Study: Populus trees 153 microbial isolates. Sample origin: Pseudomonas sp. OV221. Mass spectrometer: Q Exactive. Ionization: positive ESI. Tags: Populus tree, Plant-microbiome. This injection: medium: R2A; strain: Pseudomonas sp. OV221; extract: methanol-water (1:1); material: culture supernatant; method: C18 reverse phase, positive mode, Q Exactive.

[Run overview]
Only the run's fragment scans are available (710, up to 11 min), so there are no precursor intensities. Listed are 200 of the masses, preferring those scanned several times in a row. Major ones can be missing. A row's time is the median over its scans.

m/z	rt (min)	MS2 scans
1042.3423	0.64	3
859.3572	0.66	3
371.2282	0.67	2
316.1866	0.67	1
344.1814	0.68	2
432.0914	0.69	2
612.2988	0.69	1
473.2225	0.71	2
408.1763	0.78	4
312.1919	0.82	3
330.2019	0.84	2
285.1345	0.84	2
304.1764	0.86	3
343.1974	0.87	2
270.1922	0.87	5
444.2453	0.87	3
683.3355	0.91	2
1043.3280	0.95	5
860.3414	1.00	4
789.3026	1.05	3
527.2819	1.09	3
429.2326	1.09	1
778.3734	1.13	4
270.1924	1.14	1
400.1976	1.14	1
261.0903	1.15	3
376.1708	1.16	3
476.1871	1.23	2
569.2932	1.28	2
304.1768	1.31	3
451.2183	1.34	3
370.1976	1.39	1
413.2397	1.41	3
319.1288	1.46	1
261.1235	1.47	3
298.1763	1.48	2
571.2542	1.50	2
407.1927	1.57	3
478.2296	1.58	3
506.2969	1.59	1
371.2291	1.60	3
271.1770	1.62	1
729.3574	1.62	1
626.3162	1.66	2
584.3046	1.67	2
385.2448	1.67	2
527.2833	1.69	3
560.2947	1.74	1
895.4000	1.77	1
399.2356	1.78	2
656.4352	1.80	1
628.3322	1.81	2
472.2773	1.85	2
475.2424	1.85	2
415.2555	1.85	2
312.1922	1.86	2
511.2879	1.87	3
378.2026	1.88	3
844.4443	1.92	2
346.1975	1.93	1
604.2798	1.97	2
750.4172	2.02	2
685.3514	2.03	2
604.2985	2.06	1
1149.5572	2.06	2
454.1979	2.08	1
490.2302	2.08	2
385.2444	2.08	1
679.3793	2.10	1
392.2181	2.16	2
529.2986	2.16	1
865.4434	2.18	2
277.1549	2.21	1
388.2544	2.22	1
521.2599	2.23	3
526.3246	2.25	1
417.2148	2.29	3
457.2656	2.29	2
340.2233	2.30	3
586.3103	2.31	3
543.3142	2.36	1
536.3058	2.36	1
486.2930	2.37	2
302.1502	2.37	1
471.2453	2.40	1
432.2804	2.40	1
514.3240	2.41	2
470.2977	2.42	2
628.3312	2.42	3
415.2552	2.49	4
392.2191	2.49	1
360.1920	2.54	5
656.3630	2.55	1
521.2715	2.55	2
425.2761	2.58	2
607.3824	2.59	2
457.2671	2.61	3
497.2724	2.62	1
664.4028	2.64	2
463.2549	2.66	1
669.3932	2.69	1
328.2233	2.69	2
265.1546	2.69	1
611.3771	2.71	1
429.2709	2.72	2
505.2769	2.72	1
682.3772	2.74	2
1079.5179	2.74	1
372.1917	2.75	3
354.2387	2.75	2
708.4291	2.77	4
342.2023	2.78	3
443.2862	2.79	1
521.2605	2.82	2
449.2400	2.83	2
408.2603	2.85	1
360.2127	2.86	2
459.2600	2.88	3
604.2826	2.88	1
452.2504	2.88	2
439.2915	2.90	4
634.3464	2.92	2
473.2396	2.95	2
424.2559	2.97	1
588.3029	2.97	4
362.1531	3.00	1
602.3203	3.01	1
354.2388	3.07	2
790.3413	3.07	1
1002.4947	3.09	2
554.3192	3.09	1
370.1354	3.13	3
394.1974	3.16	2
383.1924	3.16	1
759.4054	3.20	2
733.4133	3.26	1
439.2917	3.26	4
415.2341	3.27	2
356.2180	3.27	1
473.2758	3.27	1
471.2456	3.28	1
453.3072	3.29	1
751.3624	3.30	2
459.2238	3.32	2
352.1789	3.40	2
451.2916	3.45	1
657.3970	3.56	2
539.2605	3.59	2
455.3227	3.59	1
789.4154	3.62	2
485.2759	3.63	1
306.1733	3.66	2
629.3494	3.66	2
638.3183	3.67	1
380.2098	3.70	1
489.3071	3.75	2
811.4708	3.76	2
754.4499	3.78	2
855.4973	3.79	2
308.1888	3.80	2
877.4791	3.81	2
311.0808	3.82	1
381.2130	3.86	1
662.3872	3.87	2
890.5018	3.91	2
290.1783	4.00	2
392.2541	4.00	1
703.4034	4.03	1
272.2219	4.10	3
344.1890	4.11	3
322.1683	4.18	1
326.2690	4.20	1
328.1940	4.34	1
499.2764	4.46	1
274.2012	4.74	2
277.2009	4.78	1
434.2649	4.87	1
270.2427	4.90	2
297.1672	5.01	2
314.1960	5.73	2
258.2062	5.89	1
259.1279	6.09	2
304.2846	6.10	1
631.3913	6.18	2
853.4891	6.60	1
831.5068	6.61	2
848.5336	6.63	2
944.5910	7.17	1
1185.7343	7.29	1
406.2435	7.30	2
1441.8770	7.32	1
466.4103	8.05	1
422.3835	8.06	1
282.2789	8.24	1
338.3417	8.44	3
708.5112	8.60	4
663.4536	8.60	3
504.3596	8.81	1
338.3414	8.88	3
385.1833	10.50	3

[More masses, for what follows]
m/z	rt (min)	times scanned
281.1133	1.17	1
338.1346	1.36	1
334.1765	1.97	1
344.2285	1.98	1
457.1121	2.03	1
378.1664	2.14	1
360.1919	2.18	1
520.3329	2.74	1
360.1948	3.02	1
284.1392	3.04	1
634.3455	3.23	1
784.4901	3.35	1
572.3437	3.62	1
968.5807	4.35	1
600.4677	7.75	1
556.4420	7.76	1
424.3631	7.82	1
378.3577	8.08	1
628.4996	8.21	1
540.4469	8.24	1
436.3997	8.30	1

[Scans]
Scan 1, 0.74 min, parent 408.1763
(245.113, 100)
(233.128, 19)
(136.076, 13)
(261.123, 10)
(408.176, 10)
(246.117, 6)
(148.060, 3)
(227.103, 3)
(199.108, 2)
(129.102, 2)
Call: [M+H]+ of C19H25N3O7; probably Tyr-Pro-Glu, NC(Cc1ccc(O)cc1)C(=O)N1CCCC1C(=O)NC(CCC(=O)O)C(=O)O or a near isomer. Confidence 0.77. Likely class: Polypeptides.

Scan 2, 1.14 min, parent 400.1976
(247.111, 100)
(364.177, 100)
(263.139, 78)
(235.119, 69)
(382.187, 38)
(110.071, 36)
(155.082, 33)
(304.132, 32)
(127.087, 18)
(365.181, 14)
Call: Neutral losses: H2O to 382.187, 2 H2O to 364.177. Tentatively NC(Cc1cnc[nH]1)C(=O)N1CCCC1C(=O)NC(Cc1ccccc1)C(=O)O or a related isomer (C20H25N5O4, [M+H]+). Confidence 0.59. Likely class: Polypeptides.

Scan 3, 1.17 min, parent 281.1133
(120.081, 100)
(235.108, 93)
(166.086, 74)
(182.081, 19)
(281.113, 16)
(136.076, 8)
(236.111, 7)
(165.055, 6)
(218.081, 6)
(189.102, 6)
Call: Formula C13H16N2O5, ion [M+H]+. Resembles Asp-Phe (NC(CC(=O)O)C(O)=NC(Cc1ccccc1)C(=O)O) but not peak for peak; possibly an isomer.

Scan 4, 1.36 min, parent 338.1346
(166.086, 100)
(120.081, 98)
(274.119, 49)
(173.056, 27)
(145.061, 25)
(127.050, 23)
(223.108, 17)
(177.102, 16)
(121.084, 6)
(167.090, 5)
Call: Neutral losses: CH2O2 + H2O to 274.119. Tentatively Asp-Gly-Phe, NC(CC(=O)O)C(=O)NCC(=O)NC(Cc1ccccc1)C(=O)O or a related isomer (C15H19N3O6, [M+H]+). Confidence 0.64.

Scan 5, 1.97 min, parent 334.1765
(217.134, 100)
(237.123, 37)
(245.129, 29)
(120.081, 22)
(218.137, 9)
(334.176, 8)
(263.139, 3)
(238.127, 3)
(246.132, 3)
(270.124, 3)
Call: Tentatively Pro-Phe-Ala, CC(NC(=O)C(Cc1ccccc1)NC(=O)C1CCCN1)C(=O)O or a related isomer (C17H23N3O4, [M+H]+). Confidence 0.52. Likely class: Polypeptides.
Candidates for C17H23N3O4 [M+H]+, with the chance of each: 39% Pro-Phe-Ala, CC(NC(=O)C(Cc1ccccc1)NC(=O)C1CCCN1)C(=O)O; 61% something else

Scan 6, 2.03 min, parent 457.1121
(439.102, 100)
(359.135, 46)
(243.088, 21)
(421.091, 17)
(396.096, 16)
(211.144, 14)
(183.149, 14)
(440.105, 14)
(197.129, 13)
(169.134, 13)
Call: Neutral losses: H2O to 439.102, 2 H2O to 421.091, H3PO4 to 359.135. Tentatively flavin mononucleotide, Cc1cc2nc3c(O)nc(=O)nc-3n(CC(O)C(O)C(O)COP(=O)(O)O)c2cc1C or a related isomer (C17H21N4O9P, [M+H]+). Confidence 0.52.
Candidates for C17H21N4O9P [M+H]+, with the chance of each: 37% flavin mononucleotide, Cc1cc2nc3c(O)nc(=O)nc-3n(CC(O)C(O)C(O)COP(=O)(O)O)c2cc1C; 5% Cc1cc2nc3c(=O)[nH]c(=O)nc-3n(CC(O)C(OP(=O)(O)O)C(O)CO)c2cc1C; 5% Cc1ccc2c(nc3c(=O)[nH]c(=O)nc-3n2CC(O)C(O)C(O)COP(=O)(O)O)c1C; 53% something else

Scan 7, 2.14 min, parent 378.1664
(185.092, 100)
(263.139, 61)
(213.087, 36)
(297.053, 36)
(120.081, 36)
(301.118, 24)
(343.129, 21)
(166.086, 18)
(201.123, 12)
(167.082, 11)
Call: Neutral losses: H2O + NH3 to 343.129. Tentatively Asp-Pro-Phe, NC(CC(=O)O)C(=O)N1CCCC1C(=O)NC(Cc1ccccc1)C(=O)O or a related isomer (C18H23N3O6, [M+H]+). Confidence 0.52.
Candidates for C18H23N3O6 [M+H]+, with the chance of each: 27% Asp-Pro-Phe, NC(CC(=O)O)C(=O)N1CCCC1C(=O)NC(Cc1ccccc1)C(=O)O; 73% something else

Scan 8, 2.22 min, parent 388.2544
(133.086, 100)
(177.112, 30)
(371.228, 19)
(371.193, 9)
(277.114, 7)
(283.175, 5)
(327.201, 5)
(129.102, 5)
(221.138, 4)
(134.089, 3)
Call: Best structure, with high confidence: Octaethylene glycol, OCCOCCOCCOCCOCCOCCOCCOCCO (C16H34O9, [M+NH4]+). Confidence 0.90. Likely class: Organooxygen compounds.
Candidates for C16H34O9 [M+NH4]+, with the chance of each: 90% Octaethylene glycol, OCCOCCOCCOCCOCCOCCOCCOCCO; 10% something else

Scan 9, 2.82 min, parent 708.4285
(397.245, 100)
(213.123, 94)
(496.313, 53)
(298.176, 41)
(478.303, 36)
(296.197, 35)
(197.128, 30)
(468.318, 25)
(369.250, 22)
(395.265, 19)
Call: [M+H]+ of C34H57N7O9; probably CC(C)C(NC(=O)C(NC(=O)C1CCCN1C(=O)C(N)C(C)O)C(C)C)C(=O)NC(C(=O)N1CCCC1C(=O)N1CCCC1C(=O)O)C(C)C or a near isomer. Confidence 0.80. Likely class: Polypeptides.

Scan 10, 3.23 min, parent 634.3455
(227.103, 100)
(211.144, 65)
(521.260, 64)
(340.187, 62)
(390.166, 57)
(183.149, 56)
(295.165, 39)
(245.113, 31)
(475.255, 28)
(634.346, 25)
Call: Tentatively CCC(C)C(NC(=O)C(Cc1ccc(O)cc1)NC(=O)C(CC(C)C)NC(=O)C1CCCN1C(=O)C(N)CCC(=O)O)C(=O)O or a related isomer (C31H47N5O9, [M+H]+). Confidence 0.51.

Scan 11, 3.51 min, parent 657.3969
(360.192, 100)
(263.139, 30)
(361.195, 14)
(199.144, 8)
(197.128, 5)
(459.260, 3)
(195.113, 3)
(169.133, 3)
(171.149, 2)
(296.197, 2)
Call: [M+H]+ of C34H52N6O7; probably CC(C)C(N)C(=O)NC(C(=O)NC(C(=O)N1CCCC1C(=O)N1CCCC1C(=O)NC(Cc1ccccc1)C(=O)O)C(C)C)C(C)C or a near isomer. Confidence 0.72. Likely class: Polypeptides.

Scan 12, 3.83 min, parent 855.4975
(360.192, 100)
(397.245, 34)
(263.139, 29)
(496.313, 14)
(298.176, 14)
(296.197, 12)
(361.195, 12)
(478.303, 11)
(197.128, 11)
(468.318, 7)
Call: Tentatively CC(C)C(NC(=O)C(NC(=O)C1CCCN1C(=O)C(N)C(C)O)C(C)C)C(=O)NC(C(=O)N1CCCC1C(=O)N1CCCC1C(=O)NC(Cc1ccccc1)C(=O)O)C(C)C or a related isomer (C43H66N8O10, [M+H]+). Confidence 0.63. Likely class: Polypeptides.

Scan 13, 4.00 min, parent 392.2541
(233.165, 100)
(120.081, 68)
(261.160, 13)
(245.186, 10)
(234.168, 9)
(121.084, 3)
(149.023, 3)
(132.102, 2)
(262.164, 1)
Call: Tentatively Phe-Leu-Leu, CC(C)CC(NC(=O)C(CC(C)C)NC(=O)C(N)Cc1ccccc1)C(=O)O or a related isomer (C21H33N3O4, [M+H]+). Confidence 0.53. Likely class: Polypeptides.
Candidates for C21H33N3O4 [M+H]+, with the chance of each: 34% Phe-Leu-Leu, CC(C)CC(NC(=O)C(CC(C)C)NC(=O)C(N)Cc1ccccc1)C(=O)O; 14% Phe-Leu-Ile, CCC(C)C(NC(=O)C(CC(C)C)NC(=O)C(N)Cc1ccccc1)C(=O)O; 8% Phe-Ile-Leu, CCC(C)C(NC(=O)C(N)Cc1ccccc1)C(=O)NC(CC(C)C)C(=O)O; 5% Phe-Ile-Ile, CCC(C)C(NC(=O)C(NC(=O)C(N)Cc1ccccc1)C(C)CC)C(=O)O; 39% something else

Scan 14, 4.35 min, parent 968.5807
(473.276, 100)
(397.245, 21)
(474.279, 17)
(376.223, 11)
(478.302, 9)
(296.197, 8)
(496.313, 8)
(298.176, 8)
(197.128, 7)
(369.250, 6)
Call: Tentatively CC(C)CC(NC(=O)C(Cc1ccccc1)NC(=O)C1CCCN1C(=O)C1CCCN1C(=O)C(NC(=O)C(NC(=O)C(NC(=O)C1CCCN1C(=O)C(N)C(C)O)C(C)C)C(C)C)C(C)C)C(=O)O or a related isomer (C49H77N9O11, [M+H]+). Confidence 0.51.
Candidates for C49H77N9O11 [M+H]+, with the chance of each: 38% CC(C)CC(NC(=O)C(Cc1ccccc1)NC(=O)C1CCCN1C(=O)C1CCCN1C(=O)C(NC(=O)C(NC(=O)C(NC(=O)C1CCCN1C(=O)C(N)C(C)O)C(C)C)C(C)C)C(C)C)C(=O)O; 62% something else

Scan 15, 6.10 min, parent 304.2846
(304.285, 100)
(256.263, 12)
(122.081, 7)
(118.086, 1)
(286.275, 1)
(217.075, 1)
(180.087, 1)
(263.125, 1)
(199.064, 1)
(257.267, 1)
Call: Tentatively N,N-bis(2-hydroxyethyl)tridecan-1-amine oxide, CCCCCCCCCCCCC[N+]([O-])(CCO)CCO or a related isomer (C17H37NO3, [M+H]+). Confidence 0.66.

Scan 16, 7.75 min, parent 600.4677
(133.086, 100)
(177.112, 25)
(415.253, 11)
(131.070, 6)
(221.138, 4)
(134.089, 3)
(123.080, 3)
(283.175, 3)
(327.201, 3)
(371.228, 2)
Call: [M+NH4]+ of C30H62O10; probably Polidocanol, CCCCCCCCCCCCOCCOCCOCCOCCOCCOCCOCCOCCOCCO or a near isomer. Confidence 0.76.

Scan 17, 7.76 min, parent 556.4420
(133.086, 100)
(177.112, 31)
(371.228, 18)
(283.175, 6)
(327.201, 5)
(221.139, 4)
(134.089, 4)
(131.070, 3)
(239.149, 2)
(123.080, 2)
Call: Tentatively Octaethylene glycol monododecyl ether, CCCCCCCCCCCCOCCOCCOCCOCCOCCOCCOCCOCCO or a related isomer (C28H58O9, [M+NH4]+). Confidence 0.68. Likely class: Organooxygen compounds.

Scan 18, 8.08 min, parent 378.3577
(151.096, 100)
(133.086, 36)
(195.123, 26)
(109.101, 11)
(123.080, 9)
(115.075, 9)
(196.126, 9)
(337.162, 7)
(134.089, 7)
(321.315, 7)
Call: Tentatively 2-[2-(2-pentadecoxyethoxy)ethoxy]ethanol, CCCCCCCCCCCCCCCOCCOCCOCCO or a related isomer (C21H44O4, [M+NH4]+). Confidence 0.55.

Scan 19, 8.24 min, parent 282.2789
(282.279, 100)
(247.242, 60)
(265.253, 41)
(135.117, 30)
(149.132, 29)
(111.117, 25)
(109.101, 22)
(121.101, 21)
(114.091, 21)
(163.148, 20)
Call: Neutral losses: NH3 to 265.253, H2O + NH3 to 247.242. Tentatively the lipid FA 18:1 amide (C18H35NO, [M+H]+). Confidence 0.52.

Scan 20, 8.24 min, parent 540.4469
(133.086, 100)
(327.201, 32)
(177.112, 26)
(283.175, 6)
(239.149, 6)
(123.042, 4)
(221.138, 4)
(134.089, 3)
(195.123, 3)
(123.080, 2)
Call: Tentatively CCCCCCCCCCCCCCOCCOCCOCCOCCOCCOCCOCCO or a related isomer (C28H58O8, [M+NH4]+). Confidence 0.51. Likely class: Organooxygen compounds.

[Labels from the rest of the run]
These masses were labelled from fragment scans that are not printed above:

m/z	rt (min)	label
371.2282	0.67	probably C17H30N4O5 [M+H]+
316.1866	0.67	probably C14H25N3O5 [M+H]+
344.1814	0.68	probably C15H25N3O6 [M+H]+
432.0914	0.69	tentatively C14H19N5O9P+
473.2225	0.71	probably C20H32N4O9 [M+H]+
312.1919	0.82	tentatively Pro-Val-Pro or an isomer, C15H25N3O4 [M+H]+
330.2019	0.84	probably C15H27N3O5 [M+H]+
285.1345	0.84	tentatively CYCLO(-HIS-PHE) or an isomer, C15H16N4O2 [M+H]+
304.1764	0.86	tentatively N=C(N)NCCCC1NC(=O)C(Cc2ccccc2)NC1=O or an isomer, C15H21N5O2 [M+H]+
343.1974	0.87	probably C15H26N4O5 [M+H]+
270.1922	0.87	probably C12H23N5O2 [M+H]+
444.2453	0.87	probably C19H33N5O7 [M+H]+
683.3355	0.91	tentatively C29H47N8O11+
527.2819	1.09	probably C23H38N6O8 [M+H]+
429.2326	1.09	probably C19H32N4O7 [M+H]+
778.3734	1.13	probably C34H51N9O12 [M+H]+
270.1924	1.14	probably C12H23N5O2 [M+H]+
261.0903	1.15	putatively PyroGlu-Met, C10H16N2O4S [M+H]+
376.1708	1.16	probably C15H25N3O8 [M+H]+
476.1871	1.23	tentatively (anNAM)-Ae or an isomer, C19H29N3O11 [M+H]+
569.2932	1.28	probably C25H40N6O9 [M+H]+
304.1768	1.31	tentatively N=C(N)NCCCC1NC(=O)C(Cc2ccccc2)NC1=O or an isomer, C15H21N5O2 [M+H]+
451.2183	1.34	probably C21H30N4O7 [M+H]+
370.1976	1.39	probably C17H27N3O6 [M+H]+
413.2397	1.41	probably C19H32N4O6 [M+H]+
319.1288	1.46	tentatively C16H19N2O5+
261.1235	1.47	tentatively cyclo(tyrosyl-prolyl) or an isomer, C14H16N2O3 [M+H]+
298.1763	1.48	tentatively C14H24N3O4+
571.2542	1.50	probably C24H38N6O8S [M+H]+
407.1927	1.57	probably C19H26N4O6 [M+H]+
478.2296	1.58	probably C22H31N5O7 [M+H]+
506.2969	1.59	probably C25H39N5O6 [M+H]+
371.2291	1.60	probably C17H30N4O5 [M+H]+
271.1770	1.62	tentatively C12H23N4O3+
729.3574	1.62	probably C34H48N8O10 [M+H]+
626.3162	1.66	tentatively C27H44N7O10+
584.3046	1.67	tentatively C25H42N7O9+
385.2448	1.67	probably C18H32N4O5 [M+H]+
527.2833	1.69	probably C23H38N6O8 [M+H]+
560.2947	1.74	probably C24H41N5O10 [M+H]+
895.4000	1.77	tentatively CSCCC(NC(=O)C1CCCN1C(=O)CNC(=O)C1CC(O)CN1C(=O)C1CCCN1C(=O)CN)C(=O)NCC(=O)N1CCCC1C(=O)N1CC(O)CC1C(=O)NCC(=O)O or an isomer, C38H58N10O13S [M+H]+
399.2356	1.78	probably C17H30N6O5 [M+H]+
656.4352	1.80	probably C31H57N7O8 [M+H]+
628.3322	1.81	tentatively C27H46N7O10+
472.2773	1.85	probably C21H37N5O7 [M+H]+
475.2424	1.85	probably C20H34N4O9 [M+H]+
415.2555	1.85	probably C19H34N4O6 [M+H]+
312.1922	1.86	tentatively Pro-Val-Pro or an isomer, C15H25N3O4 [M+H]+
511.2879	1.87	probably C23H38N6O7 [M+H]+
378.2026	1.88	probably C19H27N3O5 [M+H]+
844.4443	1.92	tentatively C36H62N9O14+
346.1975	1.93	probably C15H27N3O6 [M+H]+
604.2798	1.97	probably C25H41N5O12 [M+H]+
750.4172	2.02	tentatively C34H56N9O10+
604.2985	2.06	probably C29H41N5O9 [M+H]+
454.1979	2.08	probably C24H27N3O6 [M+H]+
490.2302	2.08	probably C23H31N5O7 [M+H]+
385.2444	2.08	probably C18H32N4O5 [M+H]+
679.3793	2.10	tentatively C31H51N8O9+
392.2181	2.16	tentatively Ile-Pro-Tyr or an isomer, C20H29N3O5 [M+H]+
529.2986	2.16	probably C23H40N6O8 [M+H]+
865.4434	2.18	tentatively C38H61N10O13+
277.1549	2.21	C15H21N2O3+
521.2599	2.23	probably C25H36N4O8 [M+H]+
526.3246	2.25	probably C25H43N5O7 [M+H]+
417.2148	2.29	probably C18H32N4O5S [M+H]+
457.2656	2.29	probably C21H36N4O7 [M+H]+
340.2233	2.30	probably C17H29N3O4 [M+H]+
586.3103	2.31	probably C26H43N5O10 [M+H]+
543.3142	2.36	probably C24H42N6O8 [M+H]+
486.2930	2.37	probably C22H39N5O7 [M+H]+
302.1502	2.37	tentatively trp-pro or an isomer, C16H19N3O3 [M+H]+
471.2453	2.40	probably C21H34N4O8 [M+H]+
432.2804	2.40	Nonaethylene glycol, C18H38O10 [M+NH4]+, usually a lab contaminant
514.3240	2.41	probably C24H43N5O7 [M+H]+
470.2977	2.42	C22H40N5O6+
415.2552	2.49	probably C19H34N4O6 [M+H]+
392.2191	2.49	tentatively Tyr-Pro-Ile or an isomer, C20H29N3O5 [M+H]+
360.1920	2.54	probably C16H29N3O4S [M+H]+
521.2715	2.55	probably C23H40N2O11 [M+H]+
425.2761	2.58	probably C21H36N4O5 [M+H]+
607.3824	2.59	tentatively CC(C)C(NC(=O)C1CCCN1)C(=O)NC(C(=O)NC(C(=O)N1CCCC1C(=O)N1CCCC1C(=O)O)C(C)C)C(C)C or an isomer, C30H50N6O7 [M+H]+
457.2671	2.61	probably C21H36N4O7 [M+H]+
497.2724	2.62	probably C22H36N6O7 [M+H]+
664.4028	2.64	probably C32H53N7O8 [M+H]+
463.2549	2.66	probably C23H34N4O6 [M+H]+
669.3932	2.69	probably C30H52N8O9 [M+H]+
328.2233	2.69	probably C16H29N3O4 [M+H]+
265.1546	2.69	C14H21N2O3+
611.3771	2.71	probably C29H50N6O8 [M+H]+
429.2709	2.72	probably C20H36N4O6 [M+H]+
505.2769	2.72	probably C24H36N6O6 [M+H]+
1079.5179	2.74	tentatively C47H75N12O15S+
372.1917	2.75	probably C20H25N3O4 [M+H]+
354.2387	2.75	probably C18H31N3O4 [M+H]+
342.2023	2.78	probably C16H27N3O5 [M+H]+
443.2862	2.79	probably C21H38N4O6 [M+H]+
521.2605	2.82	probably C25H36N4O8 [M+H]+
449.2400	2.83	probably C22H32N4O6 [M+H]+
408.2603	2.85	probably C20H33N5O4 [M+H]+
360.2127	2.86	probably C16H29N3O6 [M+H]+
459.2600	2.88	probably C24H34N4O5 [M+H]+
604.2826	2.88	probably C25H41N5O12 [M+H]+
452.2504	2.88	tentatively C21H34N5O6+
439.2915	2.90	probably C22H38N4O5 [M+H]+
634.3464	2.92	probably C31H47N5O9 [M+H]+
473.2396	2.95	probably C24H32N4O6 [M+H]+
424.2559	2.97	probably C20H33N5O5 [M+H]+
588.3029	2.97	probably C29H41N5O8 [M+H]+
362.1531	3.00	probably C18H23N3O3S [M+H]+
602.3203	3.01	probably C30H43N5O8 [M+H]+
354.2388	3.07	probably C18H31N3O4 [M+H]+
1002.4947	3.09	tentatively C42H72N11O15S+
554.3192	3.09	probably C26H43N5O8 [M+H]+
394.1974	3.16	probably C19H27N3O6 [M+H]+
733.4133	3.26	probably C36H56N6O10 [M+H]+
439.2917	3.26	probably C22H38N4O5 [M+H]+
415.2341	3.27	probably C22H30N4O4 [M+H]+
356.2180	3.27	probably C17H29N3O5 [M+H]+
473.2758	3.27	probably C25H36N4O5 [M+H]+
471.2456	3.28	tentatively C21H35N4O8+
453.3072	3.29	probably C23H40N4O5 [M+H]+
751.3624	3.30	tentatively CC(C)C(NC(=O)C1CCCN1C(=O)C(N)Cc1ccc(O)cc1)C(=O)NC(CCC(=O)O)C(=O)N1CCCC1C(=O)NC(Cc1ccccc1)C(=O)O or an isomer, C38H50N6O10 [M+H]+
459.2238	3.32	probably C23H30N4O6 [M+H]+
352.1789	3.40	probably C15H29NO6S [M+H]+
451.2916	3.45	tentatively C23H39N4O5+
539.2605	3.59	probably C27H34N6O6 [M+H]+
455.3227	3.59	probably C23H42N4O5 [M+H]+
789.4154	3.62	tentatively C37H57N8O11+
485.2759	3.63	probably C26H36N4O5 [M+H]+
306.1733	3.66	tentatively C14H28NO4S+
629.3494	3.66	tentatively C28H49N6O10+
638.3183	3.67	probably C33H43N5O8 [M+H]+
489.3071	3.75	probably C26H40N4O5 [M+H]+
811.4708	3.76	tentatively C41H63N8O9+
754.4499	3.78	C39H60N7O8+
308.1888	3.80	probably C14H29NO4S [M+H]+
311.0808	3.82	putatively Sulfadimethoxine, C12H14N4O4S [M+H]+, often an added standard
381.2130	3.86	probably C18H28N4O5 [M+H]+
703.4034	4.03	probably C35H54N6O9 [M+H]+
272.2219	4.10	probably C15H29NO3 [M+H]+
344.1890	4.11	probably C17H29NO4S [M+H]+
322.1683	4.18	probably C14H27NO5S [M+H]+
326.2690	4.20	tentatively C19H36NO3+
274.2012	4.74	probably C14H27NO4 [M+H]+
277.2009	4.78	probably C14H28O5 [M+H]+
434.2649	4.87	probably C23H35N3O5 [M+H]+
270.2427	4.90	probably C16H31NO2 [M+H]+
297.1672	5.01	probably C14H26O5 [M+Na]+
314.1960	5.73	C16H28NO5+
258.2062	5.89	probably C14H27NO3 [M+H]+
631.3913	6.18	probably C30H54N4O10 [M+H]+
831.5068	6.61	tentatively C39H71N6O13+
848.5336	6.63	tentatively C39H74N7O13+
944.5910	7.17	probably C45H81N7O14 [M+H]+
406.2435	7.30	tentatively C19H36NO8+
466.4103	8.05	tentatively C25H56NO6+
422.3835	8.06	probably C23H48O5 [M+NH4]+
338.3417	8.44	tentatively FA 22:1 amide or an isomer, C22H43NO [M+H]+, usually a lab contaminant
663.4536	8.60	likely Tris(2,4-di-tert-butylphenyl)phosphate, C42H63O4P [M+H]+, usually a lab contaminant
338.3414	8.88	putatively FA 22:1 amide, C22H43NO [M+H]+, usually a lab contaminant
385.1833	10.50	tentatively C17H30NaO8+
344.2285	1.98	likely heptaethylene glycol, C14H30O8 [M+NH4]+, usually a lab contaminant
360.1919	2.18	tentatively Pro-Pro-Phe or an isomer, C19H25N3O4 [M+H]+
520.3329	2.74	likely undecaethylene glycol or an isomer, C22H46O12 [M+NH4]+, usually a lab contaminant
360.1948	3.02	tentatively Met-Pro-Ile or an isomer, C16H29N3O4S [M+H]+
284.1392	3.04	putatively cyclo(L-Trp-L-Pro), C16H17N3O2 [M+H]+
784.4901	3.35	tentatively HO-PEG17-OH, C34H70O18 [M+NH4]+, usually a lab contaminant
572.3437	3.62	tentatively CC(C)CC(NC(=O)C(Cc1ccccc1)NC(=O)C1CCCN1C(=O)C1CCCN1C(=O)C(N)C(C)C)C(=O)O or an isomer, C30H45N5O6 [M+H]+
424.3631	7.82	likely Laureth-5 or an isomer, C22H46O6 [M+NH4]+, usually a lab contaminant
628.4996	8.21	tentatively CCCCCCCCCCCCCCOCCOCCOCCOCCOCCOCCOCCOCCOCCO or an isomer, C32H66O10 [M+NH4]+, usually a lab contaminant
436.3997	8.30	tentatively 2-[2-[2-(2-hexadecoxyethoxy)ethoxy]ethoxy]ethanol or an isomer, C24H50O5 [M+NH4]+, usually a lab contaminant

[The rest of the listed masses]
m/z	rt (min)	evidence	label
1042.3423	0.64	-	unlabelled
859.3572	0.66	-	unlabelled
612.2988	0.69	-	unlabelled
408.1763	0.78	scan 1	likely Tyr-Pro-Glu or an isomer, C19H25N3O7 [M+H]+
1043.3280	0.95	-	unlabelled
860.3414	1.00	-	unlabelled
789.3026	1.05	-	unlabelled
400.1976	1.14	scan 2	tentatively NC(Cc1cnc[nH]1)C(=O)N1CCCC1C(=O)NC(Cc1ccccc1)C(=O)O or an isomer, C20H25N5O4 [M+H]+
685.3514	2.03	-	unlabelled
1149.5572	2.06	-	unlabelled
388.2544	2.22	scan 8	Octaethylene glycol, C16H34O9 [M+NH4]+, usually a lab contaminant
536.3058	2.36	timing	probably [M+Na]+ of the molecule that gives 514.3240 (C24H43N5O7)
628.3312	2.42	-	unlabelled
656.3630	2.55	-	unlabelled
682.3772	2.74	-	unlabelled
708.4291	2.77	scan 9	likely CC(C)C(NC(=O)C(NC(=O)C1CCCN1C(=O)C(N)C(C)O)C(C)C)C(=O)NC(C(=O)N1CCCC1C(=O)N1CCCC1C(=O)O)C(C)C or an isomer, C34H57N7O9 [M+H]+
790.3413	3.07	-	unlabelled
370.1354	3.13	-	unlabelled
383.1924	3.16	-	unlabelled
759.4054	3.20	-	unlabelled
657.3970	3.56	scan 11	likely CC(C)C(N)C(=O)NC(C(=O)NC(C(=O)N1CCCC1C(=O)N1CCCC1C(=O)NC(Cc1ccccc1)C(=O)O)C(C)C)C(C)C or an isomer, C34H52N6O7 [M+H]+
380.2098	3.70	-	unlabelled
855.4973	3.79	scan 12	tentatively CC(C)C(NC(=O)C(NC(=O)C1CCCN1C(=O)C(N)C(C)O)C(C)C)C(=O)NC(C(=O)N1CCCC1C(=O)N1CCCC1C(=O)NC(Cc1ccccc1)C(=O)O)C(C)C or an isomer, C43H66N8O10 [M+H]+
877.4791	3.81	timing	probably [M+Na]+ of the molecule that gives 855.4973 (C43H66N8O10)
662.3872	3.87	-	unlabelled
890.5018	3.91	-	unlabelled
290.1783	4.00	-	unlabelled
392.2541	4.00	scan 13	tentatively Phe-Leu-Leu or an isomer, C21H33N3O4 [M+H]+
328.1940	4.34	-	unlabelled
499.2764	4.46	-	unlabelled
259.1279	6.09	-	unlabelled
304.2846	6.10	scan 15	tentatively N,N-bis(2-hydroxyethyl)tridecan-1-amine oxide or an isomer, C17H37NO3 [M+H]+, usually a lab contaminant
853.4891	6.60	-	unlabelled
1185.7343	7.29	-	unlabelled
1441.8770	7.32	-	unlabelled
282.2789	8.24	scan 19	tentatively FA 18:1 amide, C18H35NO [M+H]+, usually a lab contaminant
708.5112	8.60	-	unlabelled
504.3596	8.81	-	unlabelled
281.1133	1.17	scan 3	tentatively Asp-Phe or an isomer, C13H16N2O5 [M+H]+
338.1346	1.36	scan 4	tentatively Asp-Gly-Phe or an isomer, C15H19N3O6 [M+H]+
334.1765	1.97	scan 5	tentatively Pro-Phe-Ala or an isomer, C17H23N3O4 [M+H]+
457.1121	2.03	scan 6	tentatively flavin mononucleotide or an isomer, C17H21N4O9P [M+H]+
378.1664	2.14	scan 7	tentatively Asp-Pro-Phe or an isomer, C18H23N3O6 [M+H]+
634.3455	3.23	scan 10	tentatively CCC(C)C(NC(=O)C(Cc1ccc(O)cc1)NC(=O)C(CC(C)C)NC(=O)C1CCCN1C(=O)C(N)CCC(=O)O)C(=O)O or an isomer, C31H47N5O9 [M+H]+
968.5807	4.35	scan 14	tentatively CC(C)CC(NC(=O)C(Cc1ccccc1)NC(=O)C1CCCN1C(=O)C1CCCN1C(=O)C(NC(=O)C(NC(=O)C(NC(=O)C1CCCN1C(=O)C(N)C(C)O)C(C)C)C(C)C)C(C)C)C(=O)O or an isomer, C49H77N9O11 [M+H]+
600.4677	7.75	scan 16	likely Polidocanol or an isomer, C30H62O10 [M+NH4]+, usually a lab contaminant
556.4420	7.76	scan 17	tentatively Octaethylene glycol monododecyl ether or an isomer, C28H58O9 [M+NH4]+, usually a lab contaminant
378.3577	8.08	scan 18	tentatively 2-[2-(2-pentadecoxyethoxy)ethoxy]ethanol or an isomer, C21H44O4 [M+NH4]+, usually a lab contaminant
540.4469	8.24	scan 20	tentatively CCCCCCCCCCCCCCOCCOCCOCCOCCOCCOCCOCCO or an isomer, C28H58O8 [M+NH4]+, usually a lab contaminant

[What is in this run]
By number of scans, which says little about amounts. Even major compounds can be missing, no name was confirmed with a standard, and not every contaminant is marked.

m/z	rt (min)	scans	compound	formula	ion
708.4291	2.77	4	likely CC(C)C(NC(=O)C(NC(=O)C1CCCN1C(=O)C(N)C(C)O)C(C)C)C(=O)NC(C(=O)N1CCCC1C(=O)N1CCCC1C(=O)O)C(C)C or an isomer	C34H57N7O9	[M+H]+
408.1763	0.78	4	likely Tyr-Pro-Glu or an isomer	C19H25N3O7	[M+H]+
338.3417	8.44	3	tentatively FA 22:1 amide or an isomer, usually a lab contaminant	C22H43NO	[M+H]+
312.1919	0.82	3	tentatively Pro-Val-Pro or an isomer	C15H25N3O4	[M+H]+
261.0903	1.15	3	putatively PyroGlu-Met	C10H16N2O4S	[M+H]+
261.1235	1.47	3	tentatively cyclo(tyrosyl-prolyl) or an isomer	C14H16N2O3	[M+H]+
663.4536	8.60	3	likely Tris(2,4-di-tert-butylphenyl)phosphate, usually a lab contaminant	C42H63O4P	[M+H]+
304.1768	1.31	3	tentatively N=C(N)NCCCC1NC(=O)C(Cc2ccccc2)NC1=O or an isomer	C15H21N5O2	[M+H]+
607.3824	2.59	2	tentatively CC(C)C(NC(=O)C1CCCN1)C(=O)NC(C(=O)NC(C(=O)N1CCCC1C(=O)N1CCCC1C(=O)O)C(C)C)C(C)C or an isomer	C30H50N6O7	[M+H]+
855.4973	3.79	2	tentatively CC(C)C(NC(=O)C(NC(=O)C1CCCN1C(=O)C(N)C(C)O)C(C)C)C(=O)NC(C(=O)N1CCCC1C(=O)N1CCCC1C(=O)NC(Cc1ccccc1)C(=O)O)C(C)C or an isomer	C43H66N8O10	[M+H]+
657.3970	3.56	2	likely CC(C)C(N)C(=O)NC(C(=O)NC(C(=O)N1CCCC1C(=O)N1CCCC1C(=O)NC(Cc1ccccc1)C(=O)O)C(C)C)C(C)C or an isomer	C34H52N6O7	[M+H]+
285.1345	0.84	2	tentatively CYCLO(-HIS-PHE) or an isomer	C15H16N4O2	[M+H]+
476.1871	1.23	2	tentatively (anNAM)-Ae or an isomer	C19H29N3O11	[M+H]+
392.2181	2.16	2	tentatively Ile-Pro-Tyr or an isomer	C20H29N3O5	[M+H]+
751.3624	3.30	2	tentatively CC(C)C(NC(=O)C1CCCN1C(=O)C(N)Cc1ccc(O)cc1)C(=O)NC(CCC(=O)O)C(=O)N1CCCC1C(=O)NC(Cc1ccccc1)C(=O)O or an isomer	C38H50N6O10	[M+H]+
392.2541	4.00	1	tentatively Phe-Leu-Leu or an isomer	C21H33N3O4	[M+H]+
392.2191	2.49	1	tentatively Tyr-Pro-Ile or an isomer	C20H29N3O5	[M+H]+
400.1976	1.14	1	tentatively NC(Cc1cnc[nH]1)C(=O)N1CCCC1C(=O)NC(Cc1ccccc1)C(=O)O or an isomer	C20H25N5O4	[M+H]+
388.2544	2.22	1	Octaethylene glycol, usually a lab contaminant	C16H34O9	[M+NH4]+
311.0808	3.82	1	putatively Sulfadimethoxine, often an added standard	C12H14N4O4S	[M+H]+
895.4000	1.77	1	tentatively CSCCC(NC(=O)C1CCCN1C(=O)CNC(=O)C1CC(O)CN1C(=O)C1CCCN1C(=O)CN)C(=O)NCC(=O)N1CCCC1C(=O)N1CC(O)CC1C(=O)NCC(=O)O or an isomer	C38H58N10O13S	[M+H]+
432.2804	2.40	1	Nonaethylene glycol, usually a lab contaminant	C18H38O10	[M+NH4]+
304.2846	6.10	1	tentatively N,N-bis(2-hydroxyethyl)tridecan-1-amine oxide or an isomer, usually a lab contaminant	C17H37NO3	[M+H]+
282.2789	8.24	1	tentatively FA 18:1 amide, usually a lab contaminant	C18H35NO	[M+H]+
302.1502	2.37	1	tentatively trp-pro or an isomer	C16H19N3O3	[M+H]+
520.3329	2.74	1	likely undecaethylene glycol or an isomer, usually a lab contaminant	C22H46O12	[M+NH4]+
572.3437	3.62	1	tentatively CC(C)CC(NC(=O)C(Cc1ccccc1)NC(=O)C1CCCN1C(=O)C1CCCN1C(=O)C(N)C(C)C)C(=O)O or an isomer	C30H45N5O6	[M+H]+
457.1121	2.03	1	tentatively flavin mononucleotide or an isomer	C17H21N4O9P	[M+H]+
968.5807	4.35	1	tentatively CC(C)CC(NC(=O)C(Cc1ccccc1)NC(=O)C1CCCN1C(=O)C1CCCN1C(=O)C(NC(=O)C(NC(=O)C(NC(=O)C1CCCN1C(=O)C(N)C(C)O)C(C)C)C(C)C)C(C)C)C(=O)O or an isomer	C49H77N9O11	[M+H]+
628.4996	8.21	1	tentatively CCCCCCCCCCCCCCOCCOCCOCCOCCOCCOCCOCCOCCOCCO or an isomer, usually a lab contaminant	C32H66O10	[M+NH4]+
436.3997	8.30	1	tentatively 2-[2-[2-(2-hexadecoxyethoxy)ethoxy]ethoxy]ethanol or an isomer, usually a lab contaminant	C24H50O5	[M+NH4]+
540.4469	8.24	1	tentatively CCCCCCCCCCCCCCOCCOCCOCCOCCOCCOCCOCCO or an isomer, usually a lab contaminant	C28H58O8	[M+NH4]+
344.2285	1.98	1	likely heptaethylene glycol, usually a lab contaminant	C14H30O8	[M+NH4]+
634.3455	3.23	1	tentatively CCC(C)C(NC(=O)C(Cc1ccc(O)cc1)NC(=O)C(CC(C)C)NC(=O)C1CCCN1C(=O)C(N)CCC(=O)O)C(=O)O or an isomer	C31H47N5O9	[M+H]+
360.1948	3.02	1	tentatively Met-Pro-Ile or an isomer	C16H29N3O4S	[M+H]+
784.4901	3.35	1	tentatively HO-PEG17-OH, usually a lab contaminant	C34H70O18	[M+NH4]+
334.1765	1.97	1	tentatively Pro-Phe-Ala or an isomer	C17H23N3O4	[M+H]+
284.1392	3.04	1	putatively cyclo(L-Trp-L-Pro)	C16H17N3O2	[M+H]+
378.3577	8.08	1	tentatively 2-[2-(2-pentadecoxyethoxy)ethoxy]ethanol or an isomer, usually a lab contaminant	C21H44O4	[M+NH4]+
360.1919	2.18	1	tentatively Pro-Pro-Phe or an isomer	C19H25N3O4	[M+H]+
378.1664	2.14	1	tentatively Asp-Pro-Phe or an isomer	C18H23N3O6	[M+H]+
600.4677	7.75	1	likely Polidocanol or an isomer, usually a lab contaminant	C30H62O10	[M+NH4]+
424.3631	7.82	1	likely Laureth-5 or an isomer, usually a lab contaminant	C22H46O6	[M+NH4]+
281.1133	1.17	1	tentatively Asp-Phe or an isomer	C13H16N2O5	[M+H]+
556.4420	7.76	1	tentatively Octaethylene glycol monododecyl ether or an isomer, usually a lab contaminant	C28H58O9	[M+NH4]+
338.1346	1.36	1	tentatively Asp-Gly-Phe or an isomer	C15H19N3O6	[M+H]+